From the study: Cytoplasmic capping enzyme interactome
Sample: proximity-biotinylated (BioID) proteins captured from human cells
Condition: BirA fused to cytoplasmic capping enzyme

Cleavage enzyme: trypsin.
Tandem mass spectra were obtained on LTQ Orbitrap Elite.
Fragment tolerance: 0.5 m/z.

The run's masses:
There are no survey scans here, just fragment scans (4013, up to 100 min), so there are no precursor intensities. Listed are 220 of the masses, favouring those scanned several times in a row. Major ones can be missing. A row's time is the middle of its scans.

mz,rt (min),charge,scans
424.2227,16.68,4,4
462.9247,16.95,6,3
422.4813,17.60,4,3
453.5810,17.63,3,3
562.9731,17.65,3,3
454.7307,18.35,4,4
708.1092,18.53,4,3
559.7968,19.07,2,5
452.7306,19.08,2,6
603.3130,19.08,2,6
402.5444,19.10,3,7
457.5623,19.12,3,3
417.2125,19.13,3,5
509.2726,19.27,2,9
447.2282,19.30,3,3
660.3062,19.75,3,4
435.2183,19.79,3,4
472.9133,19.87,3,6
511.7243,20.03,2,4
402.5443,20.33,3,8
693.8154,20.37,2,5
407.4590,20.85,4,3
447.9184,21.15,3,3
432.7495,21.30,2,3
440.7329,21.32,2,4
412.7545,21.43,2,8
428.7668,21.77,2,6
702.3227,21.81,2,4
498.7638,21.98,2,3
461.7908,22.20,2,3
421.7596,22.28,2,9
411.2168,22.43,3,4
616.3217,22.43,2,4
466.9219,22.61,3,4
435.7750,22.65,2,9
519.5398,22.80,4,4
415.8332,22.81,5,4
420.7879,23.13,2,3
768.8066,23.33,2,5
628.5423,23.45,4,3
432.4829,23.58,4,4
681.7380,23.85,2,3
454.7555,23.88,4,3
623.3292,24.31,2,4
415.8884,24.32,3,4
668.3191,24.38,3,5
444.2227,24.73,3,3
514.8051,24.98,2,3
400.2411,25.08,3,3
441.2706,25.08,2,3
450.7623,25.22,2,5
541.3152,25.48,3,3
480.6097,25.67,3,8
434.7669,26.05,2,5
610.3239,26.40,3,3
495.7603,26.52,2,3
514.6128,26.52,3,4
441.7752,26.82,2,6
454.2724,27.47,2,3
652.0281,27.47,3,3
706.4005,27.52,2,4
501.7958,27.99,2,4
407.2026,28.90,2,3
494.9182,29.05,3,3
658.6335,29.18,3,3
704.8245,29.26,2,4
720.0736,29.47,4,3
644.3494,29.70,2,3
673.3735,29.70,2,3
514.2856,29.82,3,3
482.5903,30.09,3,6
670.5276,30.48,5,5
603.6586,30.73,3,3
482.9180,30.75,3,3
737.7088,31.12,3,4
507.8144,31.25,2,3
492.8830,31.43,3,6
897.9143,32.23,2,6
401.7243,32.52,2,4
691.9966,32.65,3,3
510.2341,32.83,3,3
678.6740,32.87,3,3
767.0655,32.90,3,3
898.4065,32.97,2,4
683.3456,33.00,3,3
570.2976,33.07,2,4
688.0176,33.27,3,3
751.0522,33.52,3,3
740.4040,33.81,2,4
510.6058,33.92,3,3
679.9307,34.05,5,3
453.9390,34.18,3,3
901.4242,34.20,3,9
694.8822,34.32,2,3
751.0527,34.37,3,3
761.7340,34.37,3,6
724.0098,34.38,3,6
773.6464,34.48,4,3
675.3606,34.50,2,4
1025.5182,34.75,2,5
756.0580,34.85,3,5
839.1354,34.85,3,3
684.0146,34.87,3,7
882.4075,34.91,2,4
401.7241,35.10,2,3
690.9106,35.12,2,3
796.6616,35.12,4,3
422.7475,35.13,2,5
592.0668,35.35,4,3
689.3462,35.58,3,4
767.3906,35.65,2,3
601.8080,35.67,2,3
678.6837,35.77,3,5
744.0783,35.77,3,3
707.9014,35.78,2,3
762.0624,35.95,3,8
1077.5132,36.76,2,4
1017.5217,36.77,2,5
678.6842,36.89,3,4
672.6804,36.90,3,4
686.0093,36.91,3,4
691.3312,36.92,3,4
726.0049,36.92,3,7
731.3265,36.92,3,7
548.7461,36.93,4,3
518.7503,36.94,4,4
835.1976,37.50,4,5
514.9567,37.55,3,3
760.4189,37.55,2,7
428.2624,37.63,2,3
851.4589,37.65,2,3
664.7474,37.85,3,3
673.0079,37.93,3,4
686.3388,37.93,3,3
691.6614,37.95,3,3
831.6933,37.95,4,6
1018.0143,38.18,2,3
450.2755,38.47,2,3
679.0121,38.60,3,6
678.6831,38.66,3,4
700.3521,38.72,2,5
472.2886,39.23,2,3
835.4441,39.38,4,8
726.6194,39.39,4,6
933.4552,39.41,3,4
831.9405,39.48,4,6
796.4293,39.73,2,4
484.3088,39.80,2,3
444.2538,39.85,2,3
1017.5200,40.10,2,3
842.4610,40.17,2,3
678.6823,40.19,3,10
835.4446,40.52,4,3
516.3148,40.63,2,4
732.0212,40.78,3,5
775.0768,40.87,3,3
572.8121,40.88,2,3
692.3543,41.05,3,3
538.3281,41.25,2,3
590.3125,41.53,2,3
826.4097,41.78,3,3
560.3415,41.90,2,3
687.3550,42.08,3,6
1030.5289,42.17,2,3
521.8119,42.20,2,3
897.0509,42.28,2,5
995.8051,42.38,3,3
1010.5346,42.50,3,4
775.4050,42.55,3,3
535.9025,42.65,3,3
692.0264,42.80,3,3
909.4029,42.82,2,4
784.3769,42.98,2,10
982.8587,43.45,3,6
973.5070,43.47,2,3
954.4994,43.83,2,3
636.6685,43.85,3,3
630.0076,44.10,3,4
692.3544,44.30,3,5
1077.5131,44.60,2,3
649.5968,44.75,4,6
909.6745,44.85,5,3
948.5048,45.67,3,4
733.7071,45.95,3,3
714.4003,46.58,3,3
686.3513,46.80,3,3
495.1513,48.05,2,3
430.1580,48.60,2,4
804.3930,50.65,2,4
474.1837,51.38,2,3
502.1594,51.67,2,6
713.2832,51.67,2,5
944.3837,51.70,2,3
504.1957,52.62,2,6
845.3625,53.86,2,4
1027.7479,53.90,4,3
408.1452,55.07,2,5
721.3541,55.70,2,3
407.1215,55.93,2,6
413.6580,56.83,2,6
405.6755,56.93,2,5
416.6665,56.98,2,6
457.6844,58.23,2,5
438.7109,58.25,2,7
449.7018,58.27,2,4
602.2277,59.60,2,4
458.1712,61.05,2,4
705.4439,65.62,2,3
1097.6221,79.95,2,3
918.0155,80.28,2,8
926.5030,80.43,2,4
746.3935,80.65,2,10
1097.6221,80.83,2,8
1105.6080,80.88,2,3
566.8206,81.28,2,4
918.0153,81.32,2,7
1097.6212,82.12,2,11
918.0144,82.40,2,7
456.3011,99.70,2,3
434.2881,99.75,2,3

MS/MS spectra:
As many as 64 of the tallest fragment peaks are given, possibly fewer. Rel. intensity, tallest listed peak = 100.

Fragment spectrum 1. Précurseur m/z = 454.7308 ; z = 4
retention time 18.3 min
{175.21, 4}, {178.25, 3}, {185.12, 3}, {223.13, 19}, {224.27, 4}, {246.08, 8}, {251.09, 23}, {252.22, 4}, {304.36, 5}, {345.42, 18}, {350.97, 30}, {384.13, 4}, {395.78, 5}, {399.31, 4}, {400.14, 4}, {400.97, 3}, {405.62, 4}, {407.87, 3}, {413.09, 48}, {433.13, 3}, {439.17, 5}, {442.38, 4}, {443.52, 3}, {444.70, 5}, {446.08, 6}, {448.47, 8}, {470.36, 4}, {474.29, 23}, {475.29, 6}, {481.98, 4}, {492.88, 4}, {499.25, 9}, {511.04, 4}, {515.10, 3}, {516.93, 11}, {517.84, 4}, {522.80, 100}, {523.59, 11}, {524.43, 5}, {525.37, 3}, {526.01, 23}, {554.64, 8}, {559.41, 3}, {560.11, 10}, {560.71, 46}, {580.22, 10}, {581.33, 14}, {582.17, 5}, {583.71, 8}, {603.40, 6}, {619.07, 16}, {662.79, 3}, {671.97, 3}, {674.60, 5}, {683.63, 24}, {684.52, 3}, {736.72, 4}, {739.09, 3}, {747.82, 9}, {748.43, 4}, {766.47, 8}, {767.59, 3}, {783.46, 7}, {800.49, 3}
Assignments: 175.21 y1, 223.13 a2, 246.08 y2, 251.09 b2, 350.97 b9^3+ or y8^3+, 413.09 y10^3+, 474.29 y4, 475.29 y4 13C, 499.25 y12^3+, 522.80 y13^3+, 526.01 y8^2+ or b9^2+, 560.71 y14^3+, 580.22 b5, 583.71 y9^2+, 603.40 y5, 619.07 y10^2+, 683.63 y11^2+, 747.82 y12^2+, 766.47 y6 or b7, 783.46 y13^2+
Likeliest peptide: HIAEEADRKYEEVAR
Certainty: 0.99
Protein: Isoform 2 of Tropomyosin alpha-3 chain (TPM3, P06753-2) (or a close relative)

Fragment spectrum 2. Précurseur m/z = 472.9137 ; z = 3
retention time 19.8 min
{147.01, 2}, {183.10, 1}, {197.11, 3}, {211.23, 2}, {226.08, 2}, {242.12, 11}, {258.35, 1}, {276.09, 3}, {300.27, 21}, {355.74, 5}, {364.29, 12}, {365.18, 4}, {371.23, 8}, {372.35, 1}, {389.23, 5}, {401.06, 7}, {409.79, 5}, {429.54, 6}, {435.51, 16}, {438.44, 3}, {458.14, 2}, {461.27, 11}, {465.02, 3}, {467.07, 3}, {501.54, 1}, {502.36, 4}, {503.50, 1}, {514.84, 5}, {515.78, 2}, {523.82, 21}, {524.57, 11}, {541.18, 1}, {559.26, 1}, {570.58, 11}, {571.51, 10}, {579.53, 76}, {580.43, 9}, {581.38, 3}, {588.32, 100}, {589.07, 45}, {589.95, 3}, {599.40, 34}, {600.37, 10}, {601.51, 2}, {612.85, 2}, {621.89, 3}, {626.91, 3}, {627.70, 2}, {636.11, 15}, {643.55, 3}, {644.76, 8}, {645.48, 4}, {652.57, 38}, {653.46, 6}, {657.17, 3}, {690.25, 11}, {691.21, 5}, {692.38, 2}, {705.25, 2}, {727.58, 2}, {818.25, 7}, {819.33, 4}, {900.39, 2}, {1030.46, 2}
Assignments: 242.12 y2-H2O, 364.29 b8-H2O^2+, 371.23 y3-H2O, 372.35 y3-H2O 13C, 389.23 y3, 467.07 precursor-H2O^3+, 502.36 y4, 503.50 y4 13C, 514.84 b11^2+, 570.58 b12-H2O^2+, 579.53 b12^2+, 626.91 b13-H2O^2+, 636.11 b13^2+
Likeliest peptide: EDDVGTGAGLLEIK
Certainty: 0.85
Protein: T-complex protein 1 subunit gamma (CCT3, P49368)

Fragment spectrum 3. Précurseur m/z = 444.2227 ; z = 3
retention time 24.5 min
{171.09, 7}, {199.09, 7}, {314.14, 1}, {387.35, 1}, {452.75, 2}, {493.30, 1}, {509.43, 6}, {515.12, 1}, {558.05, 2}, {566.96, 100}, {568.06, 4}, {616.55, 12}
Assignments: 171.09 a2, 199.09 b2, 314.14 b3, 452.75 y8^2+, 509.43 y9^2+, 566.96 y10^2+, 616.55 y11^2+
Likeliest peptide: VVDLMAHMASKE
Certainty: 0.90
Protein: Glyceraldehyde-3-phosphate dehydrogenase (GAPDH, P04406)

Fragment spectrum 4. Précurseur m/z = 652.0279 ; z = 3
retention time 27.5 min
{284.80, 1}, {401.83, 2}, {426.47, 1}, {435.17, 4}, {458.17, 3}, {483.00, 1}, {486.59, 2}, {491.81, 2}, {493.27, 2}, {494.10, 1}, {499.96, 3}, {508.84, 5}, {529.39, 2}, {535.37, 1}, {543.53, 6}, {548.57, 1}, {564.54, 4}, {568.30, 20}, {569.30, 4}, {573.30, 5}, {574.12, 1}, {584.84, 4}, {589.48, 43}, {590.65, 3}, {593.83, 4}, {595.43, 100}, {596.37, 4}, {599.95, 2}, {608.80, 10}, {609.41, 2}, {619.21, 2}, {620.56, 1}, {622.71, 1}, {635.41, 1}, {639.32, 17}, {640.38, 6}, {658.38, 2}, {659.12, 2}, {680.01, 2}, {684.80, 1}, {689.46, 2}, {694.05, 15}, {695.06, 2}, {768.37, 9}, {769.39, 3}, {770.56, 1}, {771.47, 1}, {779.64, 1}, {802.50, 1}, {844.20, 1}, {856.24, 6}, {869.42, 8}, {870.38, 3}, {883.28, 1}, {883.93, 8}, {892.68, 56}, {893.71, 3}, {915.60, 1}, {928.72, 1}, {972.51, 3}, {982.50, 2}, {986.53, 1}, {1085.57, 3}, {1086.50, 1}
Assignments: 435.17 y8^2+, 543.53 b10^2+, 568.30 y5, 569.30 y5 13C, 584.84 b11-H2O^2+, 593.83 b11^2+, 595.43 y16^3+, 639.32 y6, 640.38 y6 13C, 694.05 b13^2+, 768.37 y7, 769.39 y7 13C, 869.42 y8, 870.38 y8 13C, 892.68 y16^2+, 972.51 b9, 1085.57 b10, 1086.50 b10 13C
Likeliest peptide: VAPEEHPVLLTEAPLNPK
Certainty: 0.90
Next best: VAPDEHPILLTEAPLNPK, probability 0.05
More than one peptide fits the precursor and some of the fragments.
Protein: Actin, cytoplasmic 2 (ACTG1, P63261) (or a close relative)

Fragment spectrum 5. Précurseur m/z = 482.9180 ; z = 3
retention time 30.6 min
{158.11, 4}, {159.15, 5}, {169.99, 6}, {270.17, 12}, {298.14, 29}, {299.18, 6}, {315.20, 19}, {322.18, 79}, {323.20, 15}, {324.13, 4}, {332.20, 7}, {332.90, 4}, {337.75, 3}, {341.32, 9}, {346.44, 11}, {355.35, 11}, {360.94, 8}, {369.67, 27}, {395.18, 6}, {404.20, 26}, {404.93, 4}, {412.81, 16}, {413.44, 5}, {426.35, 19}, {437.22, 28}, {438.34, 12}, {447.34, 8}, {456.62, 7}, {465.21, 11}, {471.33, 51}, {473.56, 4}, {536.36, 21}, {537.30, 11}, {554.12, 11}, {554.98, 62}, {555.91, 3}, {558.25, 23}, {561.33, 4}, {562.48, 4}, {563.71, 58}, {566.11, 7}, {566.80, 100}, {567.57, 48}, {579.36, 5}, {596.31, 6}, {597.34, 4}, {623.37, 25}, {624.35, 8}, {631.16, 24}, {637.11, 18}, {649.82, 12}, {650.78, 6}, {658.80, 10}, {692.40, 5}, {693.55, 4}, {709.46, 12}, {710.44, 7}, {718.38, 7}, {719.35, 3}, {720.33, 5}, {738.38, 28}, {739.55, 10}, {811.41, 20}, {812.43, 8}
Assignments: 315.20 b2, 322.18 y2, 346.44 b6-H2O^2+, 355.35 b6^2+, 369.67 y6^2+, 412.81 b7^2+, 426.35 y7^2+, 437.22 y3, 447.34 b8-H2O^2+, 536.36 y4, 563.71 b10^2+, 566.80 y10^2+, 579.36 b5-NH3, 596.31 b5, 623.37 y5, 624.35 y5 13C, 631.16 y11^2+, 637.11 b11^2+, 692.40 b6-NH3, 709.46 b6, 710.44 b6 13C, 720.33 y6-H2O, 738.38 y6, 739.55 y6 13C
Likeliest peptide: WKPPSLN(+0.98)SVDFR
Certainty: 0.98
Protein: mRNA-capping enzyme (RNGTT, O60942)

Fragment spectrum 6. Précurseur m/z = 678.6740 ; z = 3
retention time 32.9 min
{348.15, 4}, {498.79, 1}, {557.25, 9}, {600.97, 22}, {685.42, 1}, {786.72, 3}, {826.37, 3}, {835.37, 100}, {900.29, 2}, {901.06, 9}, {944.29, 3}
Assignments: 348.15 b3-H2O, 557.25 y16^3+, 600.97 y17^3+, 685.42 y6, 786.72 y15^2+, 835.37 y16^2+ or b8-NH3
Likeliest peptide: FSMPGFKGEGPDVDVNLPK
Certainty: 0.90
Protein: Neuroblast differentiation-associated protein AHNAK (AHNAK, Q09666)

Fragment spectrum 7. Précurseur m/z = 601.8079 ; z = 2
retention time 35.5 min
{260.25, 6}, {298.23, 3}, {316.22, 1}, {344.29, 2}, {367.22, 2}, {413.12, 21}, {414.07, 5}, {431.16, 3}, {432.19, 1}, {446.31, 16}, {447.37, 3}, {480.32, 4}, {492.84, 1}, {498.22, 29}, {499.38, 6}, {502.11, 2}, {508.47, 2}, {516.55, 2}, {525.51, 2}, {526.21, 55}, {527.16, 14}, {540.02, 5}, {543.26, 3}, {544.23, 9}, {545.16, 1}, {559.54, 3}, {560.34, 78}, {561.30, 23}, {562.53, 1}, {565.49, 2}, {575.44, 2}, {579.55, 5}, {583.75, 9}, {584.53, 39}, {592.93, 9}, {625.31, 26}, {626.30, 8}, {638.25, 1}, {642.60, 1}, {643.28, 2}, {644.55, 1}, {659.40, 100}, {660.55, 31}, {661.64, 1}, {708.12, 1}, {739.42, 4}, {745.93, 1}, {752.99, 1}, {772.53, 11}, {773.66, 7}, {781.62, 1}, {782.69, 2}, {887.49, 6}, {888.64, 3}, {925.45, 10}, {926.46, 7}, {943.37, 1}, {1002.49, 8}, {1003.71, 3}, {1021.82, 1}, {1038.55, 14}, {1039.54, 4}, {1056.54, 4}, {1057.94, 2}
Assignments: 260.25 y2, 298.23 b3-H2O, 413.12 b4-H2O, 414.07 b4-H2O 13C, 431.16 b4, 446.31 y3, 447.37 y3 13C, 526.21 b5-H2O, 527.16 b5-H2O 13C, 543.26 y4-NH3, 544.23 b5, 545.16 b5 13C, 560.34 y4, 561.30 y4 13C, 592.93 precursor-H2O^2+, 625.31 b6-H2O, 626.30 b6-H2O 13C, 643.28 b6, 659.40 y5, 660.55 y5 13C, 739.42 b7-H2O, 772.53 y6, 773.66 y6 13C, 887.49 y7, 888.64 y7 13C, 925.45 b8-H2O, 1002.49 y8, 1038.55 b9-H2O
Likeliest peptide: EADDIVNWLK
Certainty: 0.99
Protein: Protein disulfide-isomerase (P4HB, P07237)

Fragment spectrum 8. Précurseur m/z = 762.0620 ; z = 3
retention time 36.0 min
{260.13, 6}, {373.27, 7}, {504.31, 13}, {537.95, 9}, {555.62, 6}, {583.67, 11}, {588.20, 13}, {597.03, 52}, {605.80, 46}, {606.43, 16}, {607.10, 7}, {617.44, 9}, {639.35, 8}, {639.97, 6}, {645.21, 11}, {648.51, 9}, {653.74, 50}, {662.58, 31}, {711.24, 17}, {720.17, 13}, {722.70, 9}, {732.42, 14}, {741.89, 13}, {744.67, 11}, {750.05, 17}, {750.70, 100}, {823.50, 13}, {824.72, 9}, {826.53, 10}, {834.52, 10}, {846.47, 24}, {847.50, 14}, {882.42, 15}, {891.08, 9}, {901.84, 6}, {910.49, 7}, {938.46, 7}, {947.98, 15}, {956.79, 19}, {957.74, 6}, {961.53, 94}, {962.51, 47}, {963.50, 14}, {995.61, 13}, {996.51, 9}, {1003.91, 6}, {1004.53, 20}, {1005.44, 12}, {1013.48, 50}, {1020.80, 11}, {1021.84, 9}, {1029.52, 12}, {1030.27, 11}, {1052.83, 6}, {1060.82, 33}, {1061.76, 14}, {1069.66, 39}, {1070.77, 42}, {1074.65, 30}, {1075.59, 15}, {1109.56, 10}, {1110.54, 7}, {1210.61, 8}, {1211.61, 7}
Assignments: 260.13 y2, 373.27 y3, 504.31 y4, 537.95 y9^2+, 555.62 b10^2+, 588.20 y10^2+, 597.03 b11-H2O^2+, 605.80 b11^2+, 617.44 y5, 645.21 y11^2+, 662.58 b12^2+, 720.17 b13^2+, 732.42 y6, 823.50 b7, 834.52 b15^2+, 846.47 y7, 847.50 y7 13C, 891.08 b16^2+, 938.46 b8, 956.79 b17^2+, 961.53 y8, 962.51 y8 13C, 995.61 b9, 996.51 b9 13C, 1003.91 b18-H2O^2+, 1013.48 b18^2+, 1029.52 y18^2+, 1060.82 b19-H2O^2+, 1069.66 b19^2+, 1074.65 y9, 1075.59 y9 13C, 1109.56 b10, 1110.54 b10 13C, 1210.61 b11, 1211.61 b11 13C
Likeliest peptide: IITHPNFN(+0.98)GNTLDNDIMLIK
Certainty: 0.90
Protein: Trypsin (P00761, Sus scrofa), a common contaminant

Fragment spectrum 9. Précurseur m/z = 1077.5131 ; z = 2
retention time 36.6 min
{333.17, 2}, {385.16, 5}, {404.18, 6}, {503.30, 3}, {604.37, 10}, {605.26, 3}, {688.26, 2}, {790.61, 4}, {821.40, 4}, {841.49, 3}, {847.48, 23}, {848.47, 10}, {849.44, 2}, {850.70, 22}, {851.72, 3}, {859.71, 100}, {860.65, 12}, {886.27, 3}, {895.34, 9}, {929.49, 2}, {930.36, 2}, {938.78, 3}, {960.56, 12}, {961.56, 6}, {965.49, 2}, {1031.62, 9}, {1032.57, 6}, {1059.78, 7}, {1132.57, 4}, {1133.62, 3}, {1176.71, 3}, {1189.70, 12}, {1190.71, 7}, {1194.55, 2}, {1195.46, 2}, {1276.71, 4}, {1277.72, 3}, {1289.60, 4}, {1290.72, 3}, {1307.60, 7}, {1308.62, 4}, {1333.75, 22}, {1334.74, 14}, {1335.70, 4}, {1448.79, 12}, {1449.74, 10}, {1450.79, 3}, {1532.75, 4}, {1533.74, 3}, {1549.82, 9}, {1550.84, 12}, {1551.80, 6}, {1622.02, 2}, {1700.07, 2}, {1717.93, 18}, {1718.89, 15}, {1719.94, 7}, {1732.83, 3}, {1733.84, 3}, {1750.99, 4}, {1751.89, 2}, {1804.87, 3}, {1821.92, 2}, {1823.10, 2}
Assignments: 333.17 y2, 404.18 y3, 503.30 y4, 604.37 y5, 605.26 b6, 688.26 b7-H2O, 790.61 y6, 821.40 b8, 847.48 y7, 848.47 y7 13C, 850.70 y17-H2O^2+, 859.71 y17^2+, 895.34 y18^2+, 960.56 y8, 961.56 y8 13C, 965.49 b10, 1031.62 y9, 1032.57 y9 13C, 1132.57 y10, 1133.62 y10 13C, 1189.70 y11, 1190.71 y11 13C, 1194.55 b13, 1195.46 b13 13C, 1276.71 y12, 1277.72 y12 13C, 1289.60 b14-H2O, 1290.72 b14-H2O 13C, 1307.60 b14, 1308.62 b14 13C, 1333.75 y13, 1334.74 y13 13C, 1448.79 y14, 1449.74 y14 13C, 1549.82 y15, 1550.84 b16, 1551.80 b16 13C, 1717.93 y17, 1718.89 y17 13C, 1732.83 b18-H2O, 1804.87 b19-NH3, 1821.92 b19, 1823.10 b19 13C
Likeliest peptide: YDSAPATDGSGTALGWTVAWK
Certainty: 0.99
Protein: Streptavidin (P22629, Streptomyces avidinii), a common contaminant

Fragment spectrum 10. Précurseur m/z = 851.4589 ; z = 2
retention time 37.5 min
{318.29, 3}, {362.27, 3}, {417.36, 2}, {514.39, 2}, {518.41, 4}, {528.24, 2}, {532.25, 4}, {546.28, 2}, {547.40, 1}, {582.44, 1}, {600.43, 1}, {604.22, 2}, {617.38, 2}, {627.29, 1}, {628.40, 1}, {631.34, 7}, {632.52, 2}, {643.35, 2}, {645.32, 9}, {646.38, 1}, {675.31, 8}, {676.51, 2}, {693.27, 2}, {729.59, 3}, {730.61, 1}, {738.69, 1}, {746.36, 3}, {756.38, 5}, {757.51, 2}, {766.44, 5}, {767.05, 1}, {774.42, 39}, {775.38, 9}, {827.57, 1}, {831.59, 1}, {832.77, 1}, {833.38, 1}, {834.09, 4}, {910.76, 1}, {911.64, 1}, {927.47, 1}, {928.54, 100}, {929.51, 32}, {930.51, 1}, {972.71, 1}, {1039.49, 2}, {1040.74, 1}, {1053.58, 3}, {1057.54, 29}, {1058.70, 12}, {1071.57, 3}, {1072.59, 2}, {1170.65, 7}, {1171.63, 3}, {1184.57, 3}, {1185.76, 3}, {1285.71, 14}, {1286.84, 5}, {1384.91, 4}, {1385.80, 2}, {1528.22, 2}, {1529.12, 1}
Assignments: 318.29 b3, 417.36 b4, 514.39 b5-H2O, 518.41 y4, 532.25 b5, 617.38 a6, 631.34 y5, 632.52 y5 13C, 643.35 y11^2+, 645.32 b6, 646.38 b6 13C, 746.36 a7, 756.38 b7-H2O, 757.51 b7-H2O 13C, 766.44 y13^2+, 774.42 b7, 775.38 b7 13C, 928.54 y8, 929.51 y8 13C, 1039.49 y9-H2O, 1053.58 b10-H2O, 1057.54 y9, 1058.70 y9 13C, 1071.57 b10, 1072.59 b10 13C, 1170.65 y10, 1171.63 y10 13C, 1184.57 b11, 1285.71 y11, 1286.84 y11 13C
Likeliest peptide: AVFVDLEPTVIDEVR
Certainty: 0.99
Protein: Tubulin alpha-1B chain (TUBA1B, P68363) (or a close relative)

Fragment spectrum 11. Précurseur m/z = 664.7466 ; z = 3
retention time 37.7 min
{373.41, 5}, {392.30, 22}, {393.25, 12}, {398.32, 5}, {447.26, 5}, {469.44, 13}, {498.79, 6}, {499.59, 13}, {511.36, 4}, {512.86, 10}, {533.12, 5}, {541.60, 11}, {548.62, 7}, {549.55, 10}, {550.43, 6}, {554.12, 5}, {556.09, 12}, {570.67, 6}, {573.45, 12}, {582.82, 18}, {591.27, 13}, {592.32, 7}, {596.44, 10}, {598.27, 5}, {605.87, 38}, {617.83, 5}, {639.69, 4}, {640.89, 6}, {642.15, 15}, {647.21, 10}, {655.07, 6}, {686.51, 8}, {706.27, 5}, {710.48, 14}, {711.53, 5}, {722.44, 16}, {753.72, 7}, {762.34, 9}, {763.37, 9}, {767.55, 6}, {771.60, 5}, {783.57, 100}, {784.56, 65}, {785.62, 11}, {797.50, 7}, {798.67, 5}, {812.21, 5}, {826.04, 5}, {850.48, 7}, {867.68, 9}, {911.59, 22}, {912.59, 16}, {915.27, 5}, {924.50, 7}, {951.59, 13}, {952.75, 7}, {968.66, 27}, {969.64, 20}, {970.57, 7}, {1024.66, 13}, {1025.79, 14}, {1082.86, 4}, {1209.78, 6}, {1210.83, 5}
Assignments: 373.41 y3, 392.30 y7^2+, 469.44 b5, 512.86 b12^2+, 541.60 y10^2+ or b13^2+, 573.45 y5, 596.44 b14-H2O^2+, 642.15 y13^2+, 686.51 y6, 710.48 b8 or b16^2+, 762.34 y16^2+, 783.57 y7, 784.56 y7 13C, 797.50 b9, 812.21 y17^2+, 911.59 y8 or b11, 951.59 y9-NH3, 952.75 y9-NH3 13C, 968.66 y9, 969.64 y9 13C, 1024.66 b12, 1209.78 b14, 1210.83 b14 13C
Likeliest peptide: AKVAVLGASGGIGQPLSLLLK
Certainty: 0.99
Protein: Malate dehydrogenase, mitochondrial (MDH2, P40926)

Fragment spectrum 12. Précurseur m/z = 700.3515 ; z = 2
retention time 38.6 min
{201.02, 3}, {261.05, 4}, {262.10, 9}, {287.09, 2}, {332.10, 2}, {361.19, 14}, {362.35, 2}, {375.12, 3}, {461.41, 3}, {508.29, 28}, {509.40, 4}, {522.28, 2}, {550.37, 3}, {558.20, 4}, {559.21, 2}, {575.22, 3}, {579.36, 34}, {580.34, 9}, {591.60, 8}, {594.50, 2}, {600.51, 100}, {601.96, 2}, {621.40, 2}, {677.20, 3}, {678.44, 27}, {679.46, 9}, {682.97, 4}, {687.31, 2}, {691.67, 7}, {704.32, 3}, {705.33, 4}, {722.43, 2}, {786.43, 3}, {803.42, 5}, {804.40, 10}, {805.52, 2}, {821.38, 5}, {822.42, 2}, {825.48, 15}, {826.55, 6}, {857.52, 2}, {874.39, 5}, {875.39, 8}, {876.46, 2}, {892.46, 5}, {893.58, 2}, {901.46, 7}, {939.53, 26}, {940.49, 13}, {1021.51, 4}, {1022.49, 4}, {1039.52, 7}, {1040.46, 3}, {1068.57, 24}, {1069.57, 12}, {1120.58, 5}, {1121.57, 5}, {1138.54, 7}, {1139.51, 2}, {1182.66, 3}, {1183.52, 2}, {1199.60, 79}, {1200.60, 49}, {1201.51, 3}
Assignments: 201.02 b2, 262.10 y2, 332.10 b3, 361.19 y3, 362.35 y3 13C, 508.29 y4, 509.40 y4 13C, 558.20 b5-NH3, 575.22 b5, 579.36 y5, 580.34 y5 13C, 591.60 y10-H2O^2+, 600.51 y10^2+, 678.44 y6, 679.46 y6 13C, 704.32 b6-H2O, 705.33 b6-NH3, 722.43 b6, 803.42 b7-H2O, 804.40 b7-NH3, 805.52 b7-NH3 13C, 821.38 b7, 822.42 b7 13C, 825.48 y7, 826.55 y7 13C, 874.39 b8-H2O, 875.39 b8-NH3, 876.46 b8-NH3 13C, 892.46 b8, 893.58 b8 13C, 939.53 y8, 940.49 y8 13C, 1021.51 b9-H2O, 1039.52 b9, 1040.46 b9 13C, 1068.57 y9, 1069.57 y9 13C, 1120.58 b10-H2O, 1138.54 b10, 1139.51 b10 13C, 1182.66 y10-NH3, 1183.52 y10-NH3 13C, 1199.60 y10, 1200.60 y10 13C
Likeliest peptide: TVMENFVAFVDK
Certainty: 0.99
Protein: Albumin (ALB, P02769, Bos taurus), a common contaminant

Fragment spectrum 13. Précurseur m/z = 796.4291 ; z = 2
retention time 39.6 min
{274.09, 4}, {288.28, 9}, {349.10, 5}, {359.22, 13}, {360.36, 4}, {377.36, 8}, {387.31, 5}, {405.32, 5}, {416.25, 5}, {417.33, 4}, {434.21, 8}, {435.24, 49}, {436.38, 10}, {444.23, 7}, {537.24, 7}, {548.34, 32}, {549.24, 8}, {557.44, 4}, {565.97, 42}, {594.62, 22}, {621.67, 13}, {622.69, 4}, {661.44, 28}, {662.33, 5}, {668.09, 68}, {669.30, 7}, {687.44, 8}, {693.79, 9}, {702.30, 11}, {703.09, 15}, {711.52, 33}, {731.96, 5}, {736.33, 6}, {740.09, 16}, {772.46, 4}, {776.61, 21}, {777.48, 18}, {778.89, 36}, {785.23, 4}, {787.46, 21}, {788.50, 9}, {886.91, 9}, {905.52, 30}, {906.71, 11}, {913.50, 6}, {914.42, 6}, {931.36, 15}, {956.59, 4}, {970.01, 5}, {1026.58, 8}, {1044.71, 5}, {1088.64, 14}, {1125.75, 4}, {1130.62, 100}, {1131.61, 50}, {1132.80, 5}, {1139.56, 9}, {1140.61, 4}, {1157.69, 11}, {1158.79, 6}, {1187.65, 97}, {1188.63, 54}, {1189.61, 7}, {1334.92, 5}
Assignments: 288.28 y2, 377.36 a4, 387.31 b4-H2O, 405.32 b4, 434.21 a5, 435.24 y3, 436.38 y3 13C, 444.23 b5-H2O, 548.34 y4, 549.24 y4 13C, 565.97 y9^2+, 594.62 y10^2+, 661.44 y5, 662.33 y5 13C, 668.09 y11^2+, 687.44 b7, 711.52 y12^2+, 740.09 y13^2+, 776.61 y6, 787.46 precursor-H2O^2+, 905.52 y7, 906.71 y7 13C, 913.50 b9-H2O, 931.36 b9, 1026.58 b10-H2O, 1130.62 y9, 1131.61 y9 13C, 1139.56 b11-H2O, 1157.69 b11, 1158.79 b11 13C, 1187.65 y10, 1188.63 y10 13C
Likeliest peptide: IGSFGPQEDLLFLR
Certainty: 0.99
Protein: Acetyl-CoA carboxylase 1 (ACACA, Q13085)

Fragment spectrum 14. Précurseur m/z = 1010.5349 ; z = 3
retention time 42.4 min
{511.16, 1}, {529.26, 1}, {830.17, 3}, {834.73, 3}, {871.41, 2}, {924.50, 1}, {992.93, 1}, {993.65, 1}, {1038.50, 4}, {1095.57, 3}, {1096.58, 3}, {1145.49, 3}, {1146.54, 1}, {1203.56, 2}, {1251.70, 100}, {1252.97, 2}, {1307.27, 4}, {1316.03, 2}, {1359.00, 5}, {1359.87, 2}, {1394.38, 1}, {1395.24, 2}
Assignments: 529.26 b5, 830.17 y16^2+, 834.73 y24^3+, 1038.50 y20^2+, 1095.57 y21^2+, 1359.00 y26^2+
Likeliest peptide: ELASQPDVDGFLVGGASLKPEFVDIINAK
Certainty: 0.90
Protein: Triosephosphate isomerase (TPI1, P60174)

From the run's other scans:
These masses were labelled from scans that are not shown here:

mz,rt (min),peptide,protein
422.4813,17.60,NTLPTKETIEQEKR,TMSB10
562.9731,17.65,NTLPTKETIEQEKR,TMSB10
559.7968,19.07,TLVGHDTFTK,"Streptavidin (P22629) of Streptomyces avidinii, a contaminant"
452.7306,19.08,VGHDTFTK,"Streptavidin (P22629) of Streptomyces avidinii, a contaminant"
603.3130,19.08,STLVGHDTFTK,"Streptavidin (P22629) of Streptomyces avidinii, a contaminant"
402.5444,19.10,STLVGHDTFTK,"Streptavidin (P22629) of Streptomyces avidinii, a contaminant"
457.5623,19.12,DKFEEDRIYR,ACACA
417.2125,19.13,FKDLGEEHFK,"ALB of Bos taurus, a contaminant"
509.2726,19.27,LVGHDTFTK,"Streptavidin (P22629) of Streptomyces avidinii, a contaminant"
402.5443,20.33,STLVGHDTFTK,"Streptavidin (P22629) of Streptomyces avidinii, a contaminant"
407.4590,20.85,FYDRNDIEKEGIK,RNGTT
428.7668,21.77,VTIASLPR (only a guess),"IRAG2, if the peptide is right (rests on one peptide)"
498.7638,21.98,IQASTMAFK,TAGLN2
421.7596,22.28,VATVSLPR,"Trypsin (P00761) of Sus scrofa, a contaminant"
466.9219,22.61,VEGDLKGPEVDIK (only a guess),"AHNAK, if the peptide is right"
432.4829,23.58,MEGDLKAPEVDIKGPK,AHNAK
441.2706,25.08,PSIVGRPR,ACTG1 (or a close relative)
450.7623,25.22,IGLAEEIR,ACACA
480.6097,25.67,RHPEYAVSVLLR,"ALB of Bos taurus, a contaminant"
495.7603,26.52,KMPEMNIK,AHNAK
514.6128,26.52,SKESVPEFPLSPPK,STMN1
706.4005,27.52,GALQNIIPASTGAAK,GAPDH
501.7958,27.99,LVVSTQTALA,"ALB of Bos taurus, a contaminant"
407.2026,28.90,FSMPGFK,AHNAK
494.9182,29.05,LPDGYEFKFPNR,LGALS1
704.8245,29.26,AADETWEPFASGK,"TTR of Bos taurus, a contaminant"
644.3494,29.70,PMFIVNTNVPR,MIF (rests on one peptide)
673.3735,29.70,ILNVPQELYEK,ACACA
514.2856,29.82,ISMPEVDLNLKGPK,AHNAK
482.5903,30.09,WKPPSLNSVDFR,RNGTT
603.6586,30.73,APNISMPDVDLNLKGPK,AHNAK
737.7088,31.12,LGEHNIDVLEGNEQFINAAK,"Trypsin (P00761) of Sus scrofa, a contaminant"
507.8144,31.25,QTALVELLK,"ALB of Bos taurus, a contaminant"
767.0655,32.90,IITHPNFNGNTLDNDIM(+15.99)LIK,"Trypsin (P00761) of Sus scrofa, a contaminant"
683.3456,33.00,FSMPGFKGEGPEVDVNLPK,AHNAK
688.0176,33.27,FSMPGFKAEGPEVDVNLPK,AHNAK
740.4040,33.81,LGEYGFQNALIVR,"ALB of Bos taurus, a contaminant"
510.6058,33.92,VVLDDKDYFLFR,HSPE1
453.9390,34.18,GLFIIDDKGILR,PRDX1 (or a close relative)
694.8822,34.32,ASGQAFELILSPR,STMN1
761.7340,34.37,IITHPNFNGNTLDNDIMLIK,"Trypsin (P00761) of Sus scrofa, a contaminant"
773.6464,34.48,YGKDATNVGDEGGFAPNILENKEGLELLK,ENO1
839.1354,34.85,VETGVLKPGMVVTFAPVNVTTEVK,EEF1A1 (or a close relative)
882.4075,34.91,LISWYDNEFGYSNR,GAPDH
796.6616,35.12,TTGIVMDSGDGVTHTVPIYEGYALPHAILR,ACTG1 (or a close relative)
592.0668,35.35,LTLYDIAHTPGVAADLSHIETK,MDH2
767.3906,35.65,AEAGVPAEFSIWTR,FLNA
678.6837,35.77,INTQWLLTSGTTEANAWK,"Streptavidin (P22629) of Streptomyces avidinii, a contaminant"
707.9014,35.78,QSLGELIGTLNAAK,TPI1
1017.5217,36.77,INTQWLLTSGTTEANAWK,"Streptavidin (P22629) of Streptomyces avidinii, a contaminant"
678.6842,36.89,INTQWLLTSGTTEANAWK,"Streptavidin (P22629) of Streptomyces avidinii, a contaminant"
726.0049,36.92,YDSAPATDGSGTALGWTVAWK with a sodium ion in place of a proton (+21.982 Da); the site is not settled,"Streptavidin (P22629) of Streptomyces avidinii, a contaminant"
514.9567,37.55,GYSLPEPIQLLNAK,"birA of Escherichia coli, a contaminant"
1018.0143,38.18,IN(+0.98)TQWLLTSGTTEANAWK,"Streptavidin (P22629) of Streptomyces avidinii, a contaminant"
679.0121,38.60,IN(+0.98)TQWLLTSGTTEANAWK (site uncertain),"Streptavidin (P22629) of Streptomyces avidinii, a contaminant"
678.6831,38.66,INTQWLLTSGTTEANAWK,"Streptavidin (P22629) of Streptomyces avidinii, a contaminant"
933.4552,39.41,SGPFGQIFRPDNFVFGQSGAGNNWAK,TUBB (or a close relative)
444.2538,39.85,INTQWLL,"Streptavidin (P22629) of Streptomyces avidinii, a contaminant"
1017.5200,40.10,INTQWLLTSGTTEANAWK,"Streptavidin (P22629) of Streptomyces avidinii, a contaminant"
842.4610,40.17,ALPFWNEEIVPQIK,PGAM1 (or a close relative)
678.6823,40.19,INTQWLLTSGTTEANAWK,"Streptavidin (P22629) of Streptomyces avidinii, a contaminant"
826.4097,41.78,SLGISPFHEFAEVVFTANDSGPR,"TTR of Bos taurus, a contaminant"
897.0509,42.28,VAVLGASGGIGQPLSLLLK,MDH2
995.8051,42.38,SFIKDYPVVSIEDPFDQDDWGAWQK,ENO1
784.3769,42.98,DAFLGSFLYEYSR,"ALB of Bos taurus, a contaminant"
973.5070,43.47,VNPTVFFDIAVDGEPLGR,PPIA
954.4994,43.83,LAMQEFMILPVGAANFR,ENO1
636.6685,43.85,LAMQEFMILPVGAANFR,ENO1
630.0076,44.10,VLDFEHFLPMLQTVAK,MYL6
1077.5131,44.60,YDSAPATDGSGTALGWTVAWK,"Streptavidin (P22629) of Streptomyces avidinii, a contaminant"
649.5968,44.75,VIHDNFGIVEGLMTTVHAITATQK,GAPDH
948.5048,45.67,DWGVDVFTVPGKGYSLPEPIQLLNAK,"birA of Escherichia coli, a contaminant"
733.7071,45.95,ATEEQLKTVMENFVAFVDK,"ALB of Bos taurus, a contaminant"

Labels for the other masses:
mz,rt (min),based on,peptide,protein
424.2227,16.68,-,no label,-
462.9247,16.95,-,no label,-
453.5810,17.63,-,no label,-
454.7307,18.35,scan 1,HIAEEADRKYEEVAR,TPM3 (or a close relative)
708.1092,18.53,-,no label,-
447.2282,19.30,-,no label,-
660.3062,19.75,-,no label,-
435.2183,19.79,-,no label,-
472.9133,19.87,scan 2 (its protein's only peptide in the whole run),EDDVGTGAGLLEIK,CCT3 (rests on one peptide)
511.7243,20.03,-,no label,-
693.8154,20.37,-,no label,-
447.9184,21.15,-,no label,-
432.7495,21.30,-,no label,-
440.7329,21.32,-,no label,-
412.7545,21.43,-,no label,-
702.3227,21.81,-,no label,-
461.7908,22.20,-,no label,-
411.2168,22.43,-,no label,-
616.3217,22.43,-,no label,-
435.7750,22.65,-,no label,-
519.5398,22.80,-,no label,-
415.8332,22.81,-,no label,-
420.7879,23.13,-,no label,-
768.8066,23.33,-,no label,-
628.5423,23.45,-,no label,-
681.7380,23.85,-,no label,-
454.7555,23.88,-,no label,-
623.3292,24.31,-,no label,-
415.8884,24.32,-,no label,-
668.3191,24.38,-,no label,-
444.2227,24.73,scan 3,VVDLMAHMASKE,GAPDH
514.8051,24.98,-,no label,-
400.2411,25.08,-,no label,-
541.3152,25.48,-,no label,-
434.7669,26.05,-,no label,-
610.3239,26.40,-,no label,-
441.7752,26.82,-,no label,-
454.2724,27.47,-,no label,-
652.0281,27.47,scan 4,VAPEEHPVLLTEAPLNPK,ACTG1 (or a close relative)
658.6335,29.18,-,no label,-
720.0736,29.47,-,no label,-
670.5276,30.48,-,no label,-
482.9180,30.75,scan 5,WKPPSLN(+0.98)SVDFR,RNGTT
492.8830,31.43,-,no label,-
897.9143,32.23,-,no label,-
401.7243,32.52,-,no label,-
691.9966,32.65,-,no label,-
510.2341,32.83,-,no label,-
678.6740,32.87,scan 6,FSMPGFKGEGPDVDVNLPK,AHNAK
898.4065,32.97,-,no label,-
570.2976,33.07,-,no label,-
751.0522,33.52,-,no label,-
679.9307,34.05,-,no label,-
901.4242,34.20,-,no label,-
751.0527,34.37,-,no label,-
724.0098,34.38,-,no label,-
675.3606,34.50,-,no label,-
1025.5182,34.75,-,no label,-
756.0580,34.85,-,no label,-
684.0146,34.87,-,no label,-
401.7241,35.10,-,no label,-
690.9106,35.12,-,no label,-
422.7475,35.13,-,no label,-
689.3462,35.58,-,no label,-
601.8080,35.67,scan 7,EADDIVNWLK,P4HB
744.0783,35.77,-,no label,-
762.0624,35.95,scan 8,IITHPNFN(+0.98)GNTLDNDIMLIK,"Trypsin (P00761) of Sus scrofa, a contaminant"
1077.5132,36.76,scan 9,YDSAPATDGSGTALGWTVAWK,"Streptavidin (P22629) of Streptomyces avidinii, a contaminant"
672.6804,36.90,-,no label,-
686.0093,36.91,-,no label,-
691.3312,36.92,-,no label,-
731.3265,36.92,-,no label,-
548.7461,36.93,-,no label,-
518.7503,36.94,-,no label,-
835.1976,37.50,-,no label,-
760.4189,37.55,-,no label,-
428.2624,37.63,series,"likely a PEG-type polymer or detergent, in a series 44.026 Da apart in neutral mass",-
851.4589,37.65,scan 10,AVFVDLEPTVIDEVR,TUBA1B (or a close relative)
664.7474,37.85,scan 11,AKVAVLGASGGIGQPLSLLLK,MDH2
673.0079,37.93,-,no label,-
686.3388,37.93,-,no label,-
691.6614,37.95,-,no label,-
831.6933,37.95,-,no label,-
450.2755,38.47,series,"likely a PEG-type polymer or detergent, in a series 44.026 Da apart in neutral mass",-
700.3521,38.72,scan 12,TVMENFVAFVDK,"ALB of Bos taurus, a contaminant"
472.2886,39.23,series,"likely a PEG-type polymer or detergent, in a series 44.026 Da apart in neutral mass",-
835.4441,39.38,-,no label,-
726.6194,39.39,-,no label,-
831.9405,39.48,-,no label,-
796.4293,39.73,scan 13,IGSFGPQEDLLFLR,ACACA
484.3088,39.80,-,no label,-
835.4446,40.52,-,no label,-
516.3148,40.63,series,"likely a PEG-type polymer or detergent, in a series 44.026 Da apart in neutral mass",-
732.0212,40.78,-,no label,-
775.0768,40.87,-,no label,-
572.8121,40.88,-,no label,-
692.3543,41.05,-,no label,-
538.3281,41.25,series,"likely a PEG-type polymer or detergent, in a series 44.026 Da apart in neutral mass",-
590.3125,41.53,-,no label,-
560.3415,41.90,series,"likely a PEG-type polymer or detergent, in a series 44.026 Da apart in neutral mass",-
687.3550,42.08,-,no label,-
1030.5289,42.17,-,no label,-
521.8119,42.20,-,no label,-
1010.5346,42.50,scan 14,ELASQPDVDGFLVGGASLKPEFVDIINAK,TPI1
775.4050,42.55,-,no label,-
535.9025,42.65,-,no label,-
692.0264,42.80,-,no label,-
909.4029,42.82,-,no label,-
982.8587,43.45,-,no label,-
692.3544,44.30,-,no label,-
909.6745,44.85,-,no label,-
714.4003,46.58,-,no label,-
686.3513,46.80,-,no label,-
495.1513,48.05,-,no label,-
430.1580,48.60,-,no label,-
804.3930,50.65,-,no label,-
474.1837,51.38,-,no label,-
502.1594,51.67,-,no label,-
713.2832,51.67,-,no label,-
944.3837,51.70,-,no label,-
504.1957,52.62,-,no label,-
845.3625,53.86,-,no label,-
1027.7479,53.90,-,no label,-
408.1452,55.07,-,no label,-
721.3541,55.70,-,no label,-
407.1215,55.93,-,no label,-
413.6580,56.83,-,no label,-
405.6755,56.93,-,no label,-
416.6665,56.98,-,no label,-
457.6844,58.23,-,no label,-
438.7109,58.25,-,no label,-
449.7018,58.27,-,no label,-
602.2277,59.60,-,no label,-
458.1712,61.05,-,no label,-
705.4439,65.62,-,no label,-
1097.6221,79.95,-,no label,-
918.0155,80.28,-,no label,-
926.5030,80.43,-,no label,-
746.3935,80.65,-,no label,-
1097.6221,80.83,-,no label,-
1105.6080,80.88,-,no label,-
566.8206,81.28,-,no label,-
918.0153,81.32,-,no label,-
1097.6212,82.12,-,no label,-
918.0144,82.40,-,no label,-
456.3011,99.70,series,"likely a PEG-type polymer or detergent, in a series 44.026 Da apart in neutral mass",-
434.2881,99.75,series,"likely a PEG-type polymer or detergent, in a series 44.026 Da apart in neutral mass",-

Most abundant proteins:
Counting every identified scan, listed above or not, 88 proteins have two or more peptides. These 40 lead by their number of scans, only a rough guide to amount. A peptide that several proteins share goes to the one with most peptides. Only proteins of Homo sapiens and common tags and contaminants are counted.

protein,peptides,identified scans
"Streptavidin (P22629, Streptomyces avidinii), a common contaminant",28,702
"Neuroblast differentiation-associated protein AHNAK (AHNAK, Q09666)",133,199
"Albumin (ALB, P02769, Bos taurus), a common contaminant",22,74
"Filamin-A (FLNA, P21333)",43,59
"Acetyl-CoA carboxylase 1 (ACACA, Q13085)",35,51
"Trypsin (P00761, Sus scrofa), a common contaminant",4,39
"Glyceraldehyde-3-phosphate dehydrogenase (GAPDH, P04406)",14,38
"Alpha-enolase (ENO1, P06733)",13,30
"Bifunctional ligase/repressor BirA (birA, P06709, Escherichia coli), a common contaminant",15,26
"Heat shock cognate 71 kDa protein (HSPA8, P11142)",15,24
"Endoplasmic reticulum chaperone BiP (HSPA5, P11021)",16,22
"mRNA-capping enzyme (RNGTT, O60942)",8,22
"Peptidyl-prolyl cis-trans isomerase A (PPIA, P62937)",8,21
"Malate dehydrogenase, mitochondrial (MDH2, P40926)",8,20
"60 kDa heat shock protein, mitochondrial (HSPD1, P10809)",11,19
"Tubulin beta chain (TUBB, P07437)",10,19
"Actin, cytoplasmic 2 (ACTG1, P63261) (or a close relative)",11,17
"Protein disulfide-isomerase (P4HB, P07237)",10,17
"Triosephosphate isomerase (TPI1, P60174)",10,17
"Transgelin-2 (TAGLN2, P37802)",8,17
"Transthyretin (TTR, O46375, Bos taurus), a common contaminant",5,16
"Peroxiredoxin-1 (PRDX1, Q06830)",9,15
"10 kDa heat shock protein, mitochondrial (HSPE1, P61604)",8,14
"Stress-induced-phosphoprotein 1 (STIP1, P31948)",9,13
"Calreticulin (CALR, P27797)",7,12
"Fatty acid synthase (FASN, P49327)",9,10
"Tubulin alpha-1B chain (TUBA1B, P68363) (or a close relative)",6,10
"Elongation factor 1-delta (EEF1D, P29692)",7,9
"Isoform 2 of Tropomyosin alpha-3 chain (TPM3, P06753-2) (or a close relative)",5,9
"Protein disulfide-isomerase A3 (PDIA3, P30101)",6,8
"Nucleoside diphosphate kinase B (NME2, P22392)",6,8
"High mobility group protein B1 (HMGB1, P09429)",5,8
"Heat shock protein beta-1 (HSPB1, P04792)",5,8
"Myosin light polypeptide 6 (MYL6, P60660)",4,8
"Galectin-1 (LGALS1, P09382)",4,8
"Thymosin beta-10 (TMSB10, P63313)",3,8
"Stathmin (STMN1, P16949)",3,8
"Nuclear autoantigenic sperm protein (NASP, P49321)",6,7
"Annexin A1 (ANXA1, P04083)",5,7
"Cofilin-1 (CFL1, P23528)",4,7